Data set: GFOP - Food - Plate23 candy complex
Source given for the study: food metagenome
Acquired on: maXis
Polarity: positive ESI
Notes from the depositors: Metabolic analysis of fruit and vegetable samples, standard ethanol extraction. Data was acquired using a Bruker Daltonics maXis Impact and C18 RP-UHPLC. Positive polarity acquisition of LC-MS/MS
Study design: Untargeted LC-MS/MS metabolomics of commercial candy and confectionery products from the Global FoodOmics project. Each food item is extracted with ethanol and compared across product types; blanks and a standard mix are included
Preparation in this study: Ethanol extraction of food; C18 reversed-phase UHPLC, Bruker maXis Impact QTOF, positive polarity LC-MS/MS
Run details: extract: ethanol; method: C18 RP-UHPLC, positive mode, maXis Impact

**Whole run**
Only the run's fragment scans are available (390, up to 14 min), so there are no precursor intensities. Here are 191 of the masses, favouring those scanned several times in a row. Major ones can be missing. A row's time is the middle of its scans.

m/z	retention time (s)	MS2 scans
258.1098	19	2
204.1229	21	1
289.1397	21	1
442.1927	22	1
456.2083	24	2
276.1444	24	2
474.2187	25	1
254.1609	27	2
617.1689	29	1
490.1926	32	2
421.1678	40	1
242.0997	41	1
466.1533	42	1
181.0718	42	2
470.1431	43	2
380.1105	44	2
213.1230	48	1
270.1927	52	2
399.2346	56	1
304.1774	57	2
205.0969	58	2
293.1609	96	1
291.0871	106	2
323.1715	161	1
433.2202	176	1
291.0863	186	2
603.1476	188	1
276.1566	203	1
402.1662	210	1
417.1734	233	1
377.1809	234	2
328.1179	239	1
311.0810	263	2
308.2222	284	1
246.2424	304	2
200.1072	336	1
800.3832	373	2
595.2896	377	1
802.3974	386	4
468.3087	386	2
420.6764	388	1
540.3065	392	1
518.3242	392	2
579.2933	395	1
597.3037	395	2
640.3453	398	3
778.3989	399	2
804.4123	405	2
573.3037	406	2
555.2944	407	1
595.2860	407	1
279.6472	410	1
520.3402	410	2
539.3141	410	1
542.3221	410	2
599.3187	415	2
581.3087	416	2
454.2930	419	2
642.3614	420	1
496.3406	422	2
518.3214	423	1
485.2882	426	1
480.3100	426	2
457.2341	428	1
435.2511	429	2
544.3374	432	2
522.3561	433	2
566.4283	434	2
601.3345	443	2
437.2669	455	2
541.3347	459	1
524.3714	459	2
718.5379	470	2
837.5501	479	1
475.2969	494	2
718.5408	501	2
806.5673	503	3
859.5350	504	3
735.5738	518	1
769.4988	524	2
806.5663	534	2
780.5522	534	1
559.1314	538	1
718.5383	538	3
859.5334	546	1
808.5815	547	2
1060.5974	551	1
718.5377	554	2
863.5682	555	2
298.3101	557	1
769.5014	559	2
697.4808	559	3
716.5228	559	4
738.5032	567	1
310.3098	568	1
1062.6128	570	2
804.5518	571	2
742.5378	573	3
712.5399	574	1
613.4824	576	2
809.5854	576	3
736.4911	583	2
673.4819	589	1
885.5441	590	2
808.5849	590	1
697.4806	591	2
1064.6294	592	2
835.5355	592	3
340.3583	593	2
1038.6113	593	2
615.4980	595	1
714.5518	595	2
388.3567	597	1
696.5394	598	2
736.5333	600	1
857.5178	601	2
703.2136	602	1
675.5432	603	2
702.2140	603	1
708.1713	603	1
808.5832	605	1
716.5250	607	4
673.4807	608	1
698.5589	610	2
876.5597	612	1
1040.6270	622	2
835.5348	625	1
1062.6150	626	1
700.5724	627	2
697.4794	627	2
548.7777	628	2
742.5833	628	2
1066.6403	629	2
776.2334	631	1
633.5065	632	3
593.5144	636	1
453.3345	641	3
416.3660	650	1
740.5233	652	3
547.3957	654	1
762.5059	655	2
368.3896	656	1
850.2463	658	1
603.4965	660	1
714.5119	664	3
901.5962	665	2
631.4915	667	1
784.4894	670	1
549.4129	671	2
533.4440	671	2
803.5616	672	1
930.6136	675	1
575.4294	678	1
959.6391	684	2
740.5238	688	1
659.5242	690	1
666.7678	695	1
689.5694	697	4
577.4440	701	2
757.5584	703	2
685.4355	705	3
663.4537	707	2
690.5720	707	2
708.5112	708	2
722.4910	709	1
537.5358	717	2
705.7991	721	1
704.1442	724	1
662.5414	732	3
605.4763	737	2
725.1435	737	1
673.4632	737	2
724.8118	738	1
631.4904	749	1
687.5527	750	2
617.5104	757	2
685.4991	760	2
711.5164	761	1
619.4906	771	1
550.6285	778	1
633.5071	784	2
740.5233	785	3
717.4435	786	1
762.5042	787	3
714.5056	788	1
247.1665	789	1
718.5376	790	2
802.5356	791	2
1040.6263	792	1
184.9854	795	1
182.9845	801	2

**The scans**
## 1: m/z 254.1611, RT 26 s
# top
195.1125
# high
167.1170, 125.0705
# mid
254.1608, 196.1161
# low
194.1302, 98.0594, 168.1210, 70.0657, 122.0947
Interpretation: Tentatively Verpacamide A, NC(N)=NCCCC1NC(=O)C2CCCN2C1=O or a related isomer (C11H19N5O2, [M+H]+). Class: Carboxylic acids and derivatives.
Assigned peaks: 98.0594 C5H8NO+ | 125.0705 C6H9N2O+ | 167.1170 C9H15N2O+ (loss of C2H5N3O) | 195.1125 C10H15N2O2+ (loss of CH5N3) | 254.1608 C11H20N5O2+ precursor

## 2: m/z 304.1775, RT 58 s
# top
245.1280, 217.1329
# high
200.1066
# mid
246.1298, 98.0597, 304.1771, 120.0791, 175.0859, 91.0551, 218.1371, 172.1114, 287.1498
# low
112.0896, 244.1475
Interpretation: Likely N=C(N)NCCCC1NC(=O)C(Cc2ccccc2)NC1=O or a close isomer (C15H21N5O2, [M+H]+). Class: Carboxylic acids and derivatives.
Assigned peaks: 98.0597 C5H8NO+ | 172.1114 C12H14N+ | 175.0859 C10H11N2O+ | 200.1066 C13H14NO+ | 217.1329 C13H17N2O+ (loss of C2H5N3O) | 245.1280 C14H17N2O2+ (loss of CH5N3) | 287.1498 C15H19N4O2+ (loss of NH3) | 304.1771 C15H22N5O2+ precursor

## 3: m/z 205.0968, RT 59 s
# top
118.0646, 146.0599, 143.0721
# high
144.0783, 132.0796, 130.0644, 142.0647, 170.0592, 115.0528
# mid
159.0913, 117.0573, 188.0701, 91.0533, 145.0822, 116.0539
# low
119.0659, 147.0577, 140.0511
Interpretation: Putatively Tryptophan (C11H12N2O2, [M+H]+): NC(Cc1c[nH]c2ccccc12)C(=O)O. Belongs to Organoheterocyclic compounds / Indoles and derivatives.
Assigned peaks: 91.0533 C7H7+ | 115.0528 C9H7+ (loss of C2H6N2O2) | 117.0573 C8H7N+• | 118.0646 C8H8N+ (*c1c[nH]c2ccccc12) | 130.0644 C9H8N+ indolylmethyl (quinolinium) | 132.0796 C9H10N+ (*Cc1c[nH]c2ccccc12) | 142.0647 C10H8N+ (loss of CH5NO2) | 143.0721 C10H9N+• | 146.0599 C9H8NO+ (loss of C2H5NO) | 159.0913 C10H11N2+ tryptophan immonium | 170.0592 C11H8NO+ (loss of H2O + NH3) | 188.0701 C11H10NO2+ (loss of NH3)

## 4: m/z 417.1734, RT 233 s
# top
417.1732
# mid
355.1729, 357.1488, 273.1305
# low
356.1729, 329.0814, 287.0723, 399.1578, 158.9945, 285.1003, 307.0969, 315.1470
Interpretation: Tentatively CCCC(C)OC1OC(COC(=O)CC(C)(O)CC(=O)O)C(O)C(O)C1O or a related isomer (C17H30O10, [M+Na]+). Class: Saccharolipids.
Assigned peaks: 273.1305 C11H22NaO6+ | 287.0723 C10H16NaO8+ | 329.0814 C12H18NaO9+ (loss of C5H12O) | 355.1729 C16H28NaO7+ (loss of CH2O3) | 357.1488 C15H26NaO8+ (loss of C2H4O2) | 417.1732 C17H30NaO10+ precursor

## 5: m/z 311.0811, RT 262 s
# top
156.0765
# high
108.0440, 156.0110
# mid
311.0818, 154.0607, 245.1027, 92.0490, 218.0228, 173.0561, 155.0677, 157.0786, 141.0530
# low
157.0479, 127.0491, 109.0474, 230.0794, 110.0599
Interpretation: Likely Sulfadimethoxine, COc1cc(NS(=O)(=O)c2ccc(N)cc2)nc(OC)n1 (C12H14N4O4S, [M+H]+). Class: Benzene and substituted derivatives.
Possible structures for C12H14N4O4S [M+H]+ (probability): Sulfadimethoxine, COc1cc(NS(=O)(=O)c2ccc(N)cc2)nc(OC)n1: 0.79 | sulphamoprine, COc1cc(OC)nc(NS(=O)(=O)c2ccc(N)cc2)n1: 0.09 | Sulfadoxine, COc1ncnc(NS(=O)(=O)c2ccc(N)cc2)c1OC: 0.05 | not listed: 0.07
Assigned peaks: 92.0490 C6H6N+ (*c1ccc(N)cc1) | 108.0440 C6H6NO+ | 127.0491 C5H7N2O2+ | 154.0607 C6H8N3O2+ (*Nc1cc(OC)nc(OC)n1) | 156.0110 C6H6NO2S+ (*S(=O)(=O)c1ccc(N)cc1) | 156.0765 C6H10N3O2+ (*Nc1cc(OC)nc(OC)n1) | 218.0228 C6H8N3O4S+ (*S(=O)(=O)Nc1cc(OC)nc(OC)n1) | 245.1027 C12H13N4O2+ (loss of H2O2S) | 311.0818 C12H15N4O4S+ precursor

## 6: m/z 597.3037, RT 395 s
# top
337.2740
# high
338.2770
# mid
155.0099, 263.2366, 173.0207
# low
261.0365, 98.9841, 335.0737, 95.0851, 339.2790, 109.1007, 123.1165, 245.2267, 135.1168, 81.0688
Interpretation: A weak lead: LPI 18:2, C27H49O12P, [M+H]+.
Assigned peaks: 98.9841 H4O4P+ | 155.0099 C3H8O5P+ | 173.0207 C3H10O6P+ | 261.0365 C6H14O9P+ | 263.2366 C18H31O+ | 337.2740 C21H37O3+

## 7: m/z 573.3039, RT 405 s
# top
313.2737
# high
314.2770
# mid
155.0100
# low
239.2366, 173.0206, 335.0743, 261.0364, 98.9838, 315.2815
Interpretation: Likely the lipid LPI 16:0 (C25H49O12P, [M+H]+).
Assigned peaks: 155.0100 C3H8O5P+ | 313.2737 C19H37O3+

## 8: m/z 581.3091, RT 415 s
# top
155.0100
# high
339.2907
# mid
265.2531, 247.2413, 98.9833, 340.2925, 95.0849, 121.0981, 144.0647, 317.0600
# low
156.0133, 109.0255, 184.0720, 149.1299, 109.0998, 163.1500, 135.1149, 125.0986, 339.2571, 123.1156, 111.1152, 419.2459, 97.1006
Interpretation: A weak lead: LPI 18:1, C27H51O12P, [M+H-H2O]+. Another ion of the same compound would help confirm this.
Assigned peaks: 95.0849 C7H11+ | 98.9833 H4O4P+ | 109.0998 C8H13+ | 155.0100 C3H8O5P+ | 247.2413 C18H31+

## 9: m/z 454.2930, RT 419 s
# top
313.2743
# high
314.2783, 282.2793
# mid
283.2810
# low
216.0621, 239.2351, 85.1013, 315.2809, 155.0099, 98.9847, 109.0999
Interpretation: [M+H]+ of LPE 16:0, C21H44NO7P (rule-based lipid annotation). Branching and the place of the chain on the backbone are not determined.
Assigned peaks: 282.2793 C18H36NO+

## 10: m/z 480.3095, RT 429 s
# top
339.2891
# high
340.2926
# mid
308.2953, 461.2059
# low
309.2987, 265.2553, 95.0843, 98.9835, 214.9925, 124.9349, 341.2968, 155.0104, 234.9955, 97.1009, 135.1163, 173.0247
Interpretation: Fragments are those of a lysophosphatidylethanolamine. Mass fits LPE 18:1, C23H46NO7P, as [M+H]+.
Assigned peaks: 339.2891 C21H39O3+

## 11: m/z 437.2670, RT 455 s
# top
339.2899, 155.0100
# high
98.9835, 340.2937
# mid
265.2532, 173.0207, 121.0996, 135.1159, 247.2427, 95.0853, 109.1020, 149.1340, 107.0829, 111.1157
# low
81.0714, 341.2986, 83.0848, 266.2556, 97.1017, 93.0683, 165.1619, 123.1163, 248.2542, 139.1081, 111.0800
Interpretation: C21H41O7P, seen as [M+H]+: LPA 18:1. The chain is known only by its carbons and double bonds. Class: lysophosphatidic acid.
Assigned peaks: 83.0848 C6H11+ | 95.0853 C7H11+ | 97.1017 C7H13+ | 98.9835 H4O4P+ | 111.0800 C7H11O+ | 111.1157 C8H15+ | 123.1163 C9H15+ | 135.1159 C10H15+ | 155.0100 C3H8O5P+ | 173.0207 C3H10O6P+

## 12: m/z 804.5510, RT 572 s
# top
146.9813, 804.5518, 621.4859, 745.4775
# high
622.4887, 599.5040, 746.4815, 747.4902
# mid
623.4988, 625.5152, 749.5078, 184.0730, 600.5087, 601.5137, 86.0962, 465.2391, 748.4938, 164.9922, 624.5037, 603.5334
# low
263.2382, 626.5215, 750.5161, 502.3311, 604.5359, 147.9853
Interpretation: A weak lead: PC 36:4, C44H80NO8P, [M+Na]+.
Assigned peaks: 86.0962 C5H12N+ | 146.9813 C2H5NaO4P+ | 164.9922 C2H7NaO5P+ | 465.2391 C25H38O6P+ | 603.5334 C39H71O4+ | 745.4775 C41H71NaO8P+ (loss of C3H9N) | 747.4902 C41H73NaO8P+ (loss of C3H7N) | 804.5518 C44H80NNaO8P+ precursor

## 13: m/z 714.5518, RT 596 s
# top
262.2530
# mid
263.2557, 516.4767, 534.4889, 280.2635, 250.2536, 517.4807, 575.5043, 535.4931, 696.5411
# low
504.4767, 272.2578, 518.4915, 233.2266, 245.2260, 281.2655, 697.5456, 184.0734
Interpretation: A weak lead: HexCer 34:2;O3, C40H75NO9, [M+H]+.
Assigned peaks: 262.2530 C18H32N+ | 272.2578 C16H34NO2+ | 280.2635 C18H34NO+ | 504.4767 C33H62NO2+ | 516.4767 C34H62NO2+ | 518.4915 C34H64NO2+ | 696.5411 C40H74NO8+ (loss of H2O)

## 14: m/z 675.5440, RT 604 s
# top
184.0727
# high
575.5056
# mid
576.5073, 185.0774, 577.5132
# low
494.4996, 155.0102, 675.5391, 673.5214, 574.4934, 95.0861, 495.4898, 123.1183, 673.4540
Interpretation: Lipid: SM 32:1;O2 (C37H75N2O6P, [M+H]+). Only the total of carbons and double bonds is known.
Assigned peaks: 184.0727 C5H15NO4P+ | 675.5391 C37H76N2O6P+ precursor

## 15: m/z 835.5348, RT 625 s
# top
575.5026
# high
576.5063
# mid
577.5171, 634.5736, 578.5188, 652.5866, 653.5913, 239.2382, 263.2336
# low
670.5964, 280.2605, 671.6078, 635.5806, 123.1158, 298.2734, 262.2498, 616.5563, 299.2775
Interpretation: A weak lead: PI 34:2, C43H79O13P, [M+H]+.
Assigned peaks: 575.5026 C37H67O4+ | 577.5171 C37H69O4+

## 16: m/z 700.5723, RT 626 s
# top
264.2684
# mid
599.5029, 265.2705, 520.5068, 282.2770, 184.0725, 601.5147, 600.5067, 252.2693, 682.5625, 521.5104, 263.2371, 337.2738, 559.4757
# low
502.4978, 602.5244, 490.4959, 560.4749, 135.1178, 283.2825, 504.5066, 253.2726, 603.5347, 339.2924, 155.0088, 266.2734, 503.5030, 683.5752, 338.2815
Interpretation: [M+H]+ of HexCer 18:1;O2/16:0, C40H77NO8 (rule-based lipid annotation). Double-bond positions are not determined.
Assigned peaks: 263.2371 C18H31O+ | 264.2684 C18H34N+ | 282.2770 C18H36NO+ | 337.2738 C21H37O3+ | 502.4978 C34H64NO+ | 520.5068 C34H66NO2+ | 599.5029 C39H67O4+ | 600.5067 C39H68O4+• | 601.5147 C39H69O4+

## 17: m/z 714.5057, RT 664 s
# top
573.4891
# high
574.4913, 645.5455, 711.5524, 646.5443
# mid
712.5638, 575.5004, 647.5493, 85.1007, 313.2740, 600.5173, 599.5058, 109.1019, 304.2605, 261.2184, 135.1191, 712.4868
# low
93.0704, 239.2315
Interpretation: PE 34:3, C39H72NO8P, [M+H]+; phosphatidylethanolamine by its class-specific fragments. Only the total of carbons and double bonds is known.
Assigned peaks: 85.1007 C6H13+ | 93.0704 C7H9+ | 313.2740 C19H37O3+ | 575.5004 C37H67O4+

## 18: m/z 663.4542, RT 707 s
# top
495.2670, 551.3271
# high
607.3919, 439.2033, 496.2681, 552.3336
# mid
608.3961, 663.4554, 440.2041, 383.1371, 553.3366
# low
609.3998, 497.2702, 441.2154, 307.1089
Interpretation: Neutral formula C42H63O4P ([M+H]+); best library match Tris(2,4-di-tert-butylphenyl)phosphate, SMILES c1cc(OP(=O)(Oc2ccc(C(C)(C)C)cc2C(C)(C)C)Oc2ccc(C(C)(C)C)cc2C(C)(C)C)c(C(C)(C)C)cc1C(C)(C)C. Compound class: Organic phosphoric acids and derivatives.
Assigned peaks: 383.1371 C22H24O4P+ | 439.2033 C26H32O4P+ | 441.2154 C26H34O4P+ | 551.3271 C34H48O4P+ | 552.3336 C34H49O4P+• | 663.4554 C42H64O4P+ precursor

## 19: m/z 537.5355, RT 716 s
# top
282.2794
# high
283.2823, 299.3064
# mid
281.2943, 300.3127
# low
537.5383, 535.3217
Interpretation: Tentatively N-[2-(hexadecanoylamino)ethyl]hexadecanamide, CCCCCCCCCCCCCCCC(=O)NCCNC(=O)CCCCCCCCCCCCCCC or a related isomer (C34H68N2O2, [M+H]+). Class: Fatty Acyls.
Assigned peaks: 281.2943 C18H37N2+ | 282.2794 C18H36NO+ | 537.5383 C34H69N2O2+ precursor

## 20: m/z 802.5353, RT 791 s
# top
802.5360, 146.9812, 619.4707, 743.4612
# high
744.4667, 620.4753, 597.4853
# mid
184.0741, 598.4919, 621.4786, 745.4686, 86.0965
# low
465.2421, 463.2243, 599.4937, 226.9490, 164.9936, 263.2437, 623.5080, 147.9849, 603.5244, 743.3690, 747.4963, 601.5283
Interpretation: [M+Na]+ of PC 36:5, C44H78NO8P.
Assigned peaks: 86.0965 C5H12N+ | 146.9812 C2H5NaO4P+ | 463.2243 C25H36O6P+ | 619.4707 C41H63O4+ | 743.4612 C41H69NaO8P+ (loss of C3H9N) | 802.5360 C44H78NNaO8P+ precursor

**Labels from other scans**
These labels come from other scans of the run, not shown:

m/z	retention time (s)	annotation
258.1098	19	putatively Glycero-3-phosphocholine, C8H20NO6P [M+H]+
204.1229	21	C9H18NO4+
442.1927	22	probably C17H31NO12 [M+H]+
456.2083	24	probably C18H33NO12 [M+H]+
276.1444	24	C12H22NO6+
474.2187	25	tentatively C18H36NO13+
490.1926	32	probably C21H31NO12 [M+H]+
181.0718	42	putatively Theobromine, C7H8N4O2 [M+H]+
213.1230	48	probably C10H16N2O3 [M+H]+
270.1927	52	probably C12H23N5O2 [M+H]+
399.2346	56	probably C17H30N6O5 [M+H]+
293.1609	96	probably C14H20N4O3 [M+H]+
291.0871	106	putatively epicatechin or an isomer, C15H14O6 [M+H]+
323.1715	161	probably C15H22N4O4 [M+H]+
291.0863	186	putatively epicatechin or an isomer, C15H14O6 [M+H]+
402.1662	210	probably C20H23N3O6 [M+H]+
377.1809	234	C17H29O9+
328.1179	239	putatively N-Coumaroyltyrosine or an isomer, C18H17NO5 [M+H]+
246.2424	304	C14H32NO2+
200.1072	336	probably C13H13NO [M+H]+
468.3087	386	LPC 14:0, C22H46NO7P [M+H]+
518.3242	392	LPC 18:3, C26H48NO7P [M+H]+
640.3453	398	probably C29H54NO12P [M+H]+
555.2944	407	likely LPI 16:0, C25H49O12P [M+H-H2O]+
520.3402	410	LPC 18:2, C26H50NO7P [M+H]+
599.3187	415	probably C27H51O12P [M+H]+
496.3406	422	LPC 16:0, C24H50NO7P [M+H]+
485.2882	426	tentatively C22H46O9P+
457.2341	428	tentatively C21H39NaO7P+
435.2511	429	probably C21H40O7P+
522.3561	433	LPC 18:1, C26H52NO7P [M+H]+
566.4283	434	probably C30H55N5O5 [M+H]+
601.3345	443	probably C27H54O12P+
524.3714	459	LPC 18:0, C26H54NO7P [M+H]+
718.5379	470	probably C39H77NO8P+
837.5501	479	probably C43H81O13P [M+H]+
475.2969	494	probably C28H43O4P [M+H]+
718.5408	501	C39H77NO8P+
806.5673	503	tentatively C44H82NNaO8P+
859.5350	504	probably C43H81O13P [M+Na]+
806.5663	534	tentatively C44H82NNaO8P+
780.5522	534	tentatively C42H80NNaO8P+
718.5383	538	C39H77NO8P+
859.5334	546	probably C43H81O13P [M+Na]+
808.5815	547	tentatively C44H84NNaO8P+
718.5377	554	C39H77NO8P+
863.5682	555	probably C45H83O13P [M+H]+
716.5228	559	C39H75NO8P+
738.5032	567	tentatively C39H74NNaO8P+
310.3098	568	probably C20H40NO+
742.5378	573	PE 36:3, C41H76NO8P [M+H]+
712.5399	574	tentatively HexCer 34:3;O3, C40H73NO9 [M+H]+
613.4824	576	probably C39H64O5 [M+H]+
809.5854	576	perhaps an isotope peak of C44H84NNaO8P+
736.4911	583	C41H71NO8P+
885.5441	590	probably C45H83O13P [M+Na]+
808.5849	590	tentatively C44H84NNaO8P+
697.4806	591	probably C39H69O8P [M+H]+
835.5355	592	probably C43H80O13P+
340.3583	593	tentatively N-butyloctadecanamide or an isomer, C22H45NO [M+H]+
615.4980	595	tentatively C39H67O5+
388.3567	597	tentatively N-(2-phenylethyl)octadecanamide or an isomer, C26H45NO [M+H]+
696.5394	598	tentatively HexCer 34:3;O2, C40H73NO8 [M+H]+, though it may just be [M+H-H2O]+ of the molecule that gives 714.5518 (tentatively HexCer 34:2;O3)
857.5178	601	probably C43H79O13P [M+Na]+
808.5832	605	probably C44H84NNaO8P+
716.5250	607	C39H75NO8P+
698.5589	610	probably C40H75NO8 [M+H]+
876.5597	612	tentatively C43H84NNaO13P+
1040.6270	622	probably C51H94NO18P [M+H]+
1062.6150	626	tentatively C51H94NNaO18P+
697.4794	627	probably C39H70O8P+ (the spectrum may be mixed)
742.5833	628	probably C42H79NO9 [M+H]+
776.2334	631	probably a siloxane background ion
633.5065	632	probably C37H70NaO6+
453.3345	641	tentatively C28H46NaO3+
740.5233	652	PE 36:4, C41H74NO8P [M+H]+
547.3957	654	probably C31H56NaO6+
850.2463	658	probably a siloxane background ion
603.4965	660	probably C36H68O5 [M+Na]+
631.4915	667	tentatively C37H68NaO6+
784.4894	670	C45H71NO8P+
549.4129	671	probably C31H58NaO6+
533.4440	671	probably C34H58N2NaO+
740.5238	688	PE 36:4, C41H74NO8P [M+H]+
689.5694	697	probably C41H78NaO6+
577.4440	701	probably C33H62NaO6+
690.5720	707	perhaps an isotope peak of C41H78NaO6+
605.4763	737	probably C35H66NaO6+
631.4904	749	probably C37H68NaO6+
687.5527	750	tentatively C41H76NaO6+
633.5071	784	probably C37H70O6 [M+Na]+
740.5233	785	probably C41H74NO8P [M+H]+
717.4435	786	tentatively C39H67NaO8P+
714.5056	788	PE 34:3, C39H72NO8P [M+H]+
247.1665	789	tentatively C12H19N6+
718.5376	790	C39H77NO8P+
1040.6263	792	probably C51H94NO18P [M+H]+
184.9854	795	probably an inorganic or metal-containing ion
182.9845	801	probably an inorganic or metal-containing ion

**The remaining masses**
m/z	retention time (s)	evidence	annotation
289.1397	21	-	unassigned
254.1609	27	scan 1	tentatively Verpacamide A or an isomer, C11H19N5O2 [M+H]+
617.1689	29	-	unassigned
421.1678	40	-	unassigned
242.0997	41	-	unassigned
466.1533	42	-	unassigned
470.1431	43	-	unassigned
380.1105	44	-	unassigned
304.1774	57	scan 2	likely N=C(N)NCCCC1NC(=O)C(Cc2ccccc2)NC1=O or an isomer, C15H21N5O2 [M+H]+
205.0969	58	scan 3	putatively Tryptophan, C11H12N2O2 [M+H]+
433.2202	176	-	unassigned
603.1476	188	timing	probably [2M+Na]+ of the molecule that gives 291.0863 (putatively epicatechin or an isomer)
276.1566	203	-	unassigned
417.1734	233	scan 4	tentatively CCCC(C)OC1OC(COC(=O)CC(C)(O)CC(=O)O)C(O)C(O)C1O or an isomer, C17H30O10 [M+Na]+
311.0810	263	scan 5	likely Sulfadimethoxine, C12H14N4O4S [M+H]+, often an added standard
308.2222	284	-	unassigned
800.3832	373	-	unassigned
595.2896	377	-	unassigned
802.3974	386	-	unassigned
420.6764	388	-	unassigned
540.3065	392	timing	probably [M+Na]+ of the molecule that gives 518.3242 (LPC 18:3)
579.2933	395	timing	probably [M+H-H2O]+ of the molecule that gives 597.3037 (tentatively LPI 18:2)
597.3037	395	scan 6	tentatively LPI 18:2, C27H49O12P [M+H]+
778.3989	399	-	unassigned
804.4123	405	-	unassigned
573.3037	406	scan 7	likely LPI 16:0, C25H49O12P [M+H]+
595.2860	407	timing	probably [M+Na]+ of the molecule that gives 573.3037 (likely LPI 16:0)
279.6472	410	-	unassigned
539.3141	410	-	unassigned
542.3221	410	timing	probably [M+Na]+ of the molecule that gives 520.3402 (LPC 18:2)
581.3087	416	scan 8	tentatively LPI 18:1, C27H51O12P [M+H-H2O]+
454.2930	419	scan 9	LPE 16:0, C21H44NO7P [M+H]+
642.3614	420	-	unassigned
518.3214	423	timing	probably [M+Na]+ of the molecule that gives 496.3406 (LPC 16:0)
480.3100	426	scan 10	LPE 18:1, C23H46NO7P [M+H]+
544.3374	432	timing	probably [M+Na]+ of the molecule that gives 522.3561 (LPC 18:1)
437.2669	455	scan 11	putatively LPA 18:1, C21H41O7P [M+H]+
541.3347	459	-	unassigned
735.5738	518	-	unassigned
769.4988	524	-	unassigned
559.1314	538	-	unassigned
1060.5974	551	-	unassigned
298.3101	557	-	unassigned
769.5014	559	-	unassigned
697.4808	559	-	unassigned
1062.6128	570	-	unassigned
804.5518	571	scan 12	tentatively PC 36:4, C44H80NO8P [M+Na]+
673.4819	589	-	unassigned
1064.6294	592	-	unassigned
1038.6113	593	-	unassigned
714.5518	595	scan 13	tentatively HexCer 34:2;O3, C40H75NO9 [M+H]+
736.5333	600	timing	probably [M+Na]+ of the molecule that gives 714.5518 (tentatively HexCer 34:2;O3)
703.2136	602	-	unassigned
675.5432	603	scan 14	SM 32:1;O2, C37H75N2O6P [M+H]+
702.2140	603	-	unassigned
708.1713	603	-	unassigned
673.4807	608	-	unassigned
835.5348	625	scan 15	tentatively PI 34:2, C43H79O13P [M+H]+
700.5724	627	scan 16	HexCer 18:1;O2/16:0, C40H77NO8 [M+H]+
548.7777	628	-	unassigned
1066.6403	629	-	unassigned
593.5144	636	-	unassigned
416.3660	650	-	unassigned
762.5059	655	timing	probably [M+Na]+ of the molecule that gives 740.5233 (PE 36:4)
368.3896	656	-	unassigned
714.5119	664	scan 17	PE 34:3, C39H72NO8P [M+H]+
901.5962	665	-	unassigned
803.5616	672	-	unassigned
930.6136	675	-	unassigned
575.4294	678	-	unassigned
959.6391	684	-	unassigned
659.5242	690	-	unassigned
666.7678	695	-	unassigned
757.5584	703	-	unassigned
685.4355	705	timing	probably [M+Na]+ of the molecule that gives 663.4537 (putatively Tris(2,4-di-tert-butylphenyl)phosphate), usually a lab contaminant
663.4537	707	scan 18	putatively Tris(2,4-di-tert-butylphenyl)phosphate, C42H63O4P [M+H]+, usually a lab contaminant
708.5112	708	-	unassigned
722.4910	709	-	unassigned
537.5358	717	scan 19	tentatively N-[2-(hexadecanoylamino)ethyl]hexadecanamide or an isomer, C34H68N2O2 [M+H]+, usually a lab contaminant
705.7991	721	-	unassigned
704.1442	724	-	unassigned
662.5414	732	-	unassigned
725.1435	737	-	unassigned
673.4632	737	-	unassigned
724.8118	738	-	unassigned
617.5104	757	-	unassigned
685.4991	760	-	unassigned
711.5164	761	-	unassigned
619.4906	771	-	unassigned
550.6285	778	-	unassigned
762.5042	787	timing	probably [M+Na]+ of the molecule that gives 740.5233 (C41H74NO8P)
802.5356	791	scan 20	PC 36:5, C44H78NO8P [M+Na]+

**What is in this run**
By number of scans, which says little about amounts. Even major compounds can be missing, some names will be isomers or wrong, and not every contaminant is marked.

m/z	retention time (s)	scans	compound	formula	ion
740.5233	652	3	PE 36:4	C41H74NO8P	[M+H]+
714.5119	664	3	PE 34:3	C39H72NO8P	[M+H]+
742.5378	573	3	PE 36:3	C41H76NO8P	[M+H]+
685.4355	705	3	putatively Tris(2,4-di-tert-butylphenyl)phosphate, usually a lab contaminant	C42H63O4P	probably [M+Na]+
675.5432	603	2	SM 32:1;O2	C37H75N2O6P	[M+H]+
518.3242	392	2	LPC 18:3	C26H48NO7P	[M+H]+
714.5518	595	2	tentatively HexCer 34:2;O3	C40H75NO9	[M+H]+
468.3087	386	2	LPC 14:0	C22H46NO7P	[M+H]+
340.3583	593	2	tentatively N-butyloctadecanamide or an isomer	C22H45NO	[M+H]+
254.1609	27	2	tentatively Verpacamide A or an isomer	C11H19N5O2	[M+H]+
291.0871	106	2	putatively epicatechin or an isomer	C15H14O6	[M+H]+
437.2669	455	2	putatively LPA 18:1	C21H41O7P	[M+H]+
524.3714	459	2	LPC 18:0	C26H54NO7P	[M+H]+
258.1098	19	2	putatively Glycero-3-phosphocholine	C8H20NO6P	[M+H]+
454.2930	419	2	LPE 16:0	C21H44NO7P	[M+H]+
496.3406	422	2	LPC 16:0	C24H50NO7P	[M+H]+
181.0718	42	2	putatively Theobromine	C7H8N4O2	[M+H]+
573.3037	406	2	likely LPI 16:0	C25H49O12P	[M+H]+
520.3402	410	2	LPC 18:2	C26H50NO7P	[M+H]+
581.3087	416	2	tentatively LPI 18:1	C27H51O12P	[M+H-H2O]+
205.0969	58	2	putatively Tryptophan	C11H12N2O2	[M+H]+
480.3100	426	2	LPE 18:1	C23H46NO7P	[M+H]+
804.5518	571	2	tentatively PC 36:4	C44H80NO8P	[M+Na]+
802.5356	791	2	PC 36:5	C44H78NO8P	[M+Na]+
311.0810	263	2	likely Sulfadimethoxine, often an added standard	C12H14N4O4S	[M+H]+
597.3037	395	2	tentatively LPI 18:2	C27H49O12P	[M+H]+
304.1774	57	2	likely N=C(N)NCCCC1NC(=O)C(Cc2ccccc2)NC1=O or an isomer	C15H21N5O2	[M+H]+
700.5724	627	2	HexCer 18:1;O2/16:0	C40H77NO8	[M+H]+
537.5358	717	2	tentatively N-[2-(hexadecanoylamino)ethyl]hexadecanamide or an isomer, usually a lab contaminant	C34H68N2O2	[M+H]+
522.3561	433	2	LPC 18:1	C26H52NO7P	[M+H]+
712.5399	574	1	tentatively HexCer 34:3;O3	C40H73NO9	[M+H]+
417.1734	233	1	tentatively CCCC(C)OC1OC(COC(=O)CC(C)(O)CC(=O)O)C(O)C(O)C1O or an isomer	C17H30O10	[M+Na]+
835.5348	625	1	tentatively PI 34:2	C43H79O13P	[M+H]+
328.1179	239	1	putatively N-Coumaroyltyrosine or an isomer	C18H17NO5	[M+H]+
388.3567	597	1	tentatively N-(2-phenylethyl)octadecanamide or an isomer	C26H45NO	[M+H]+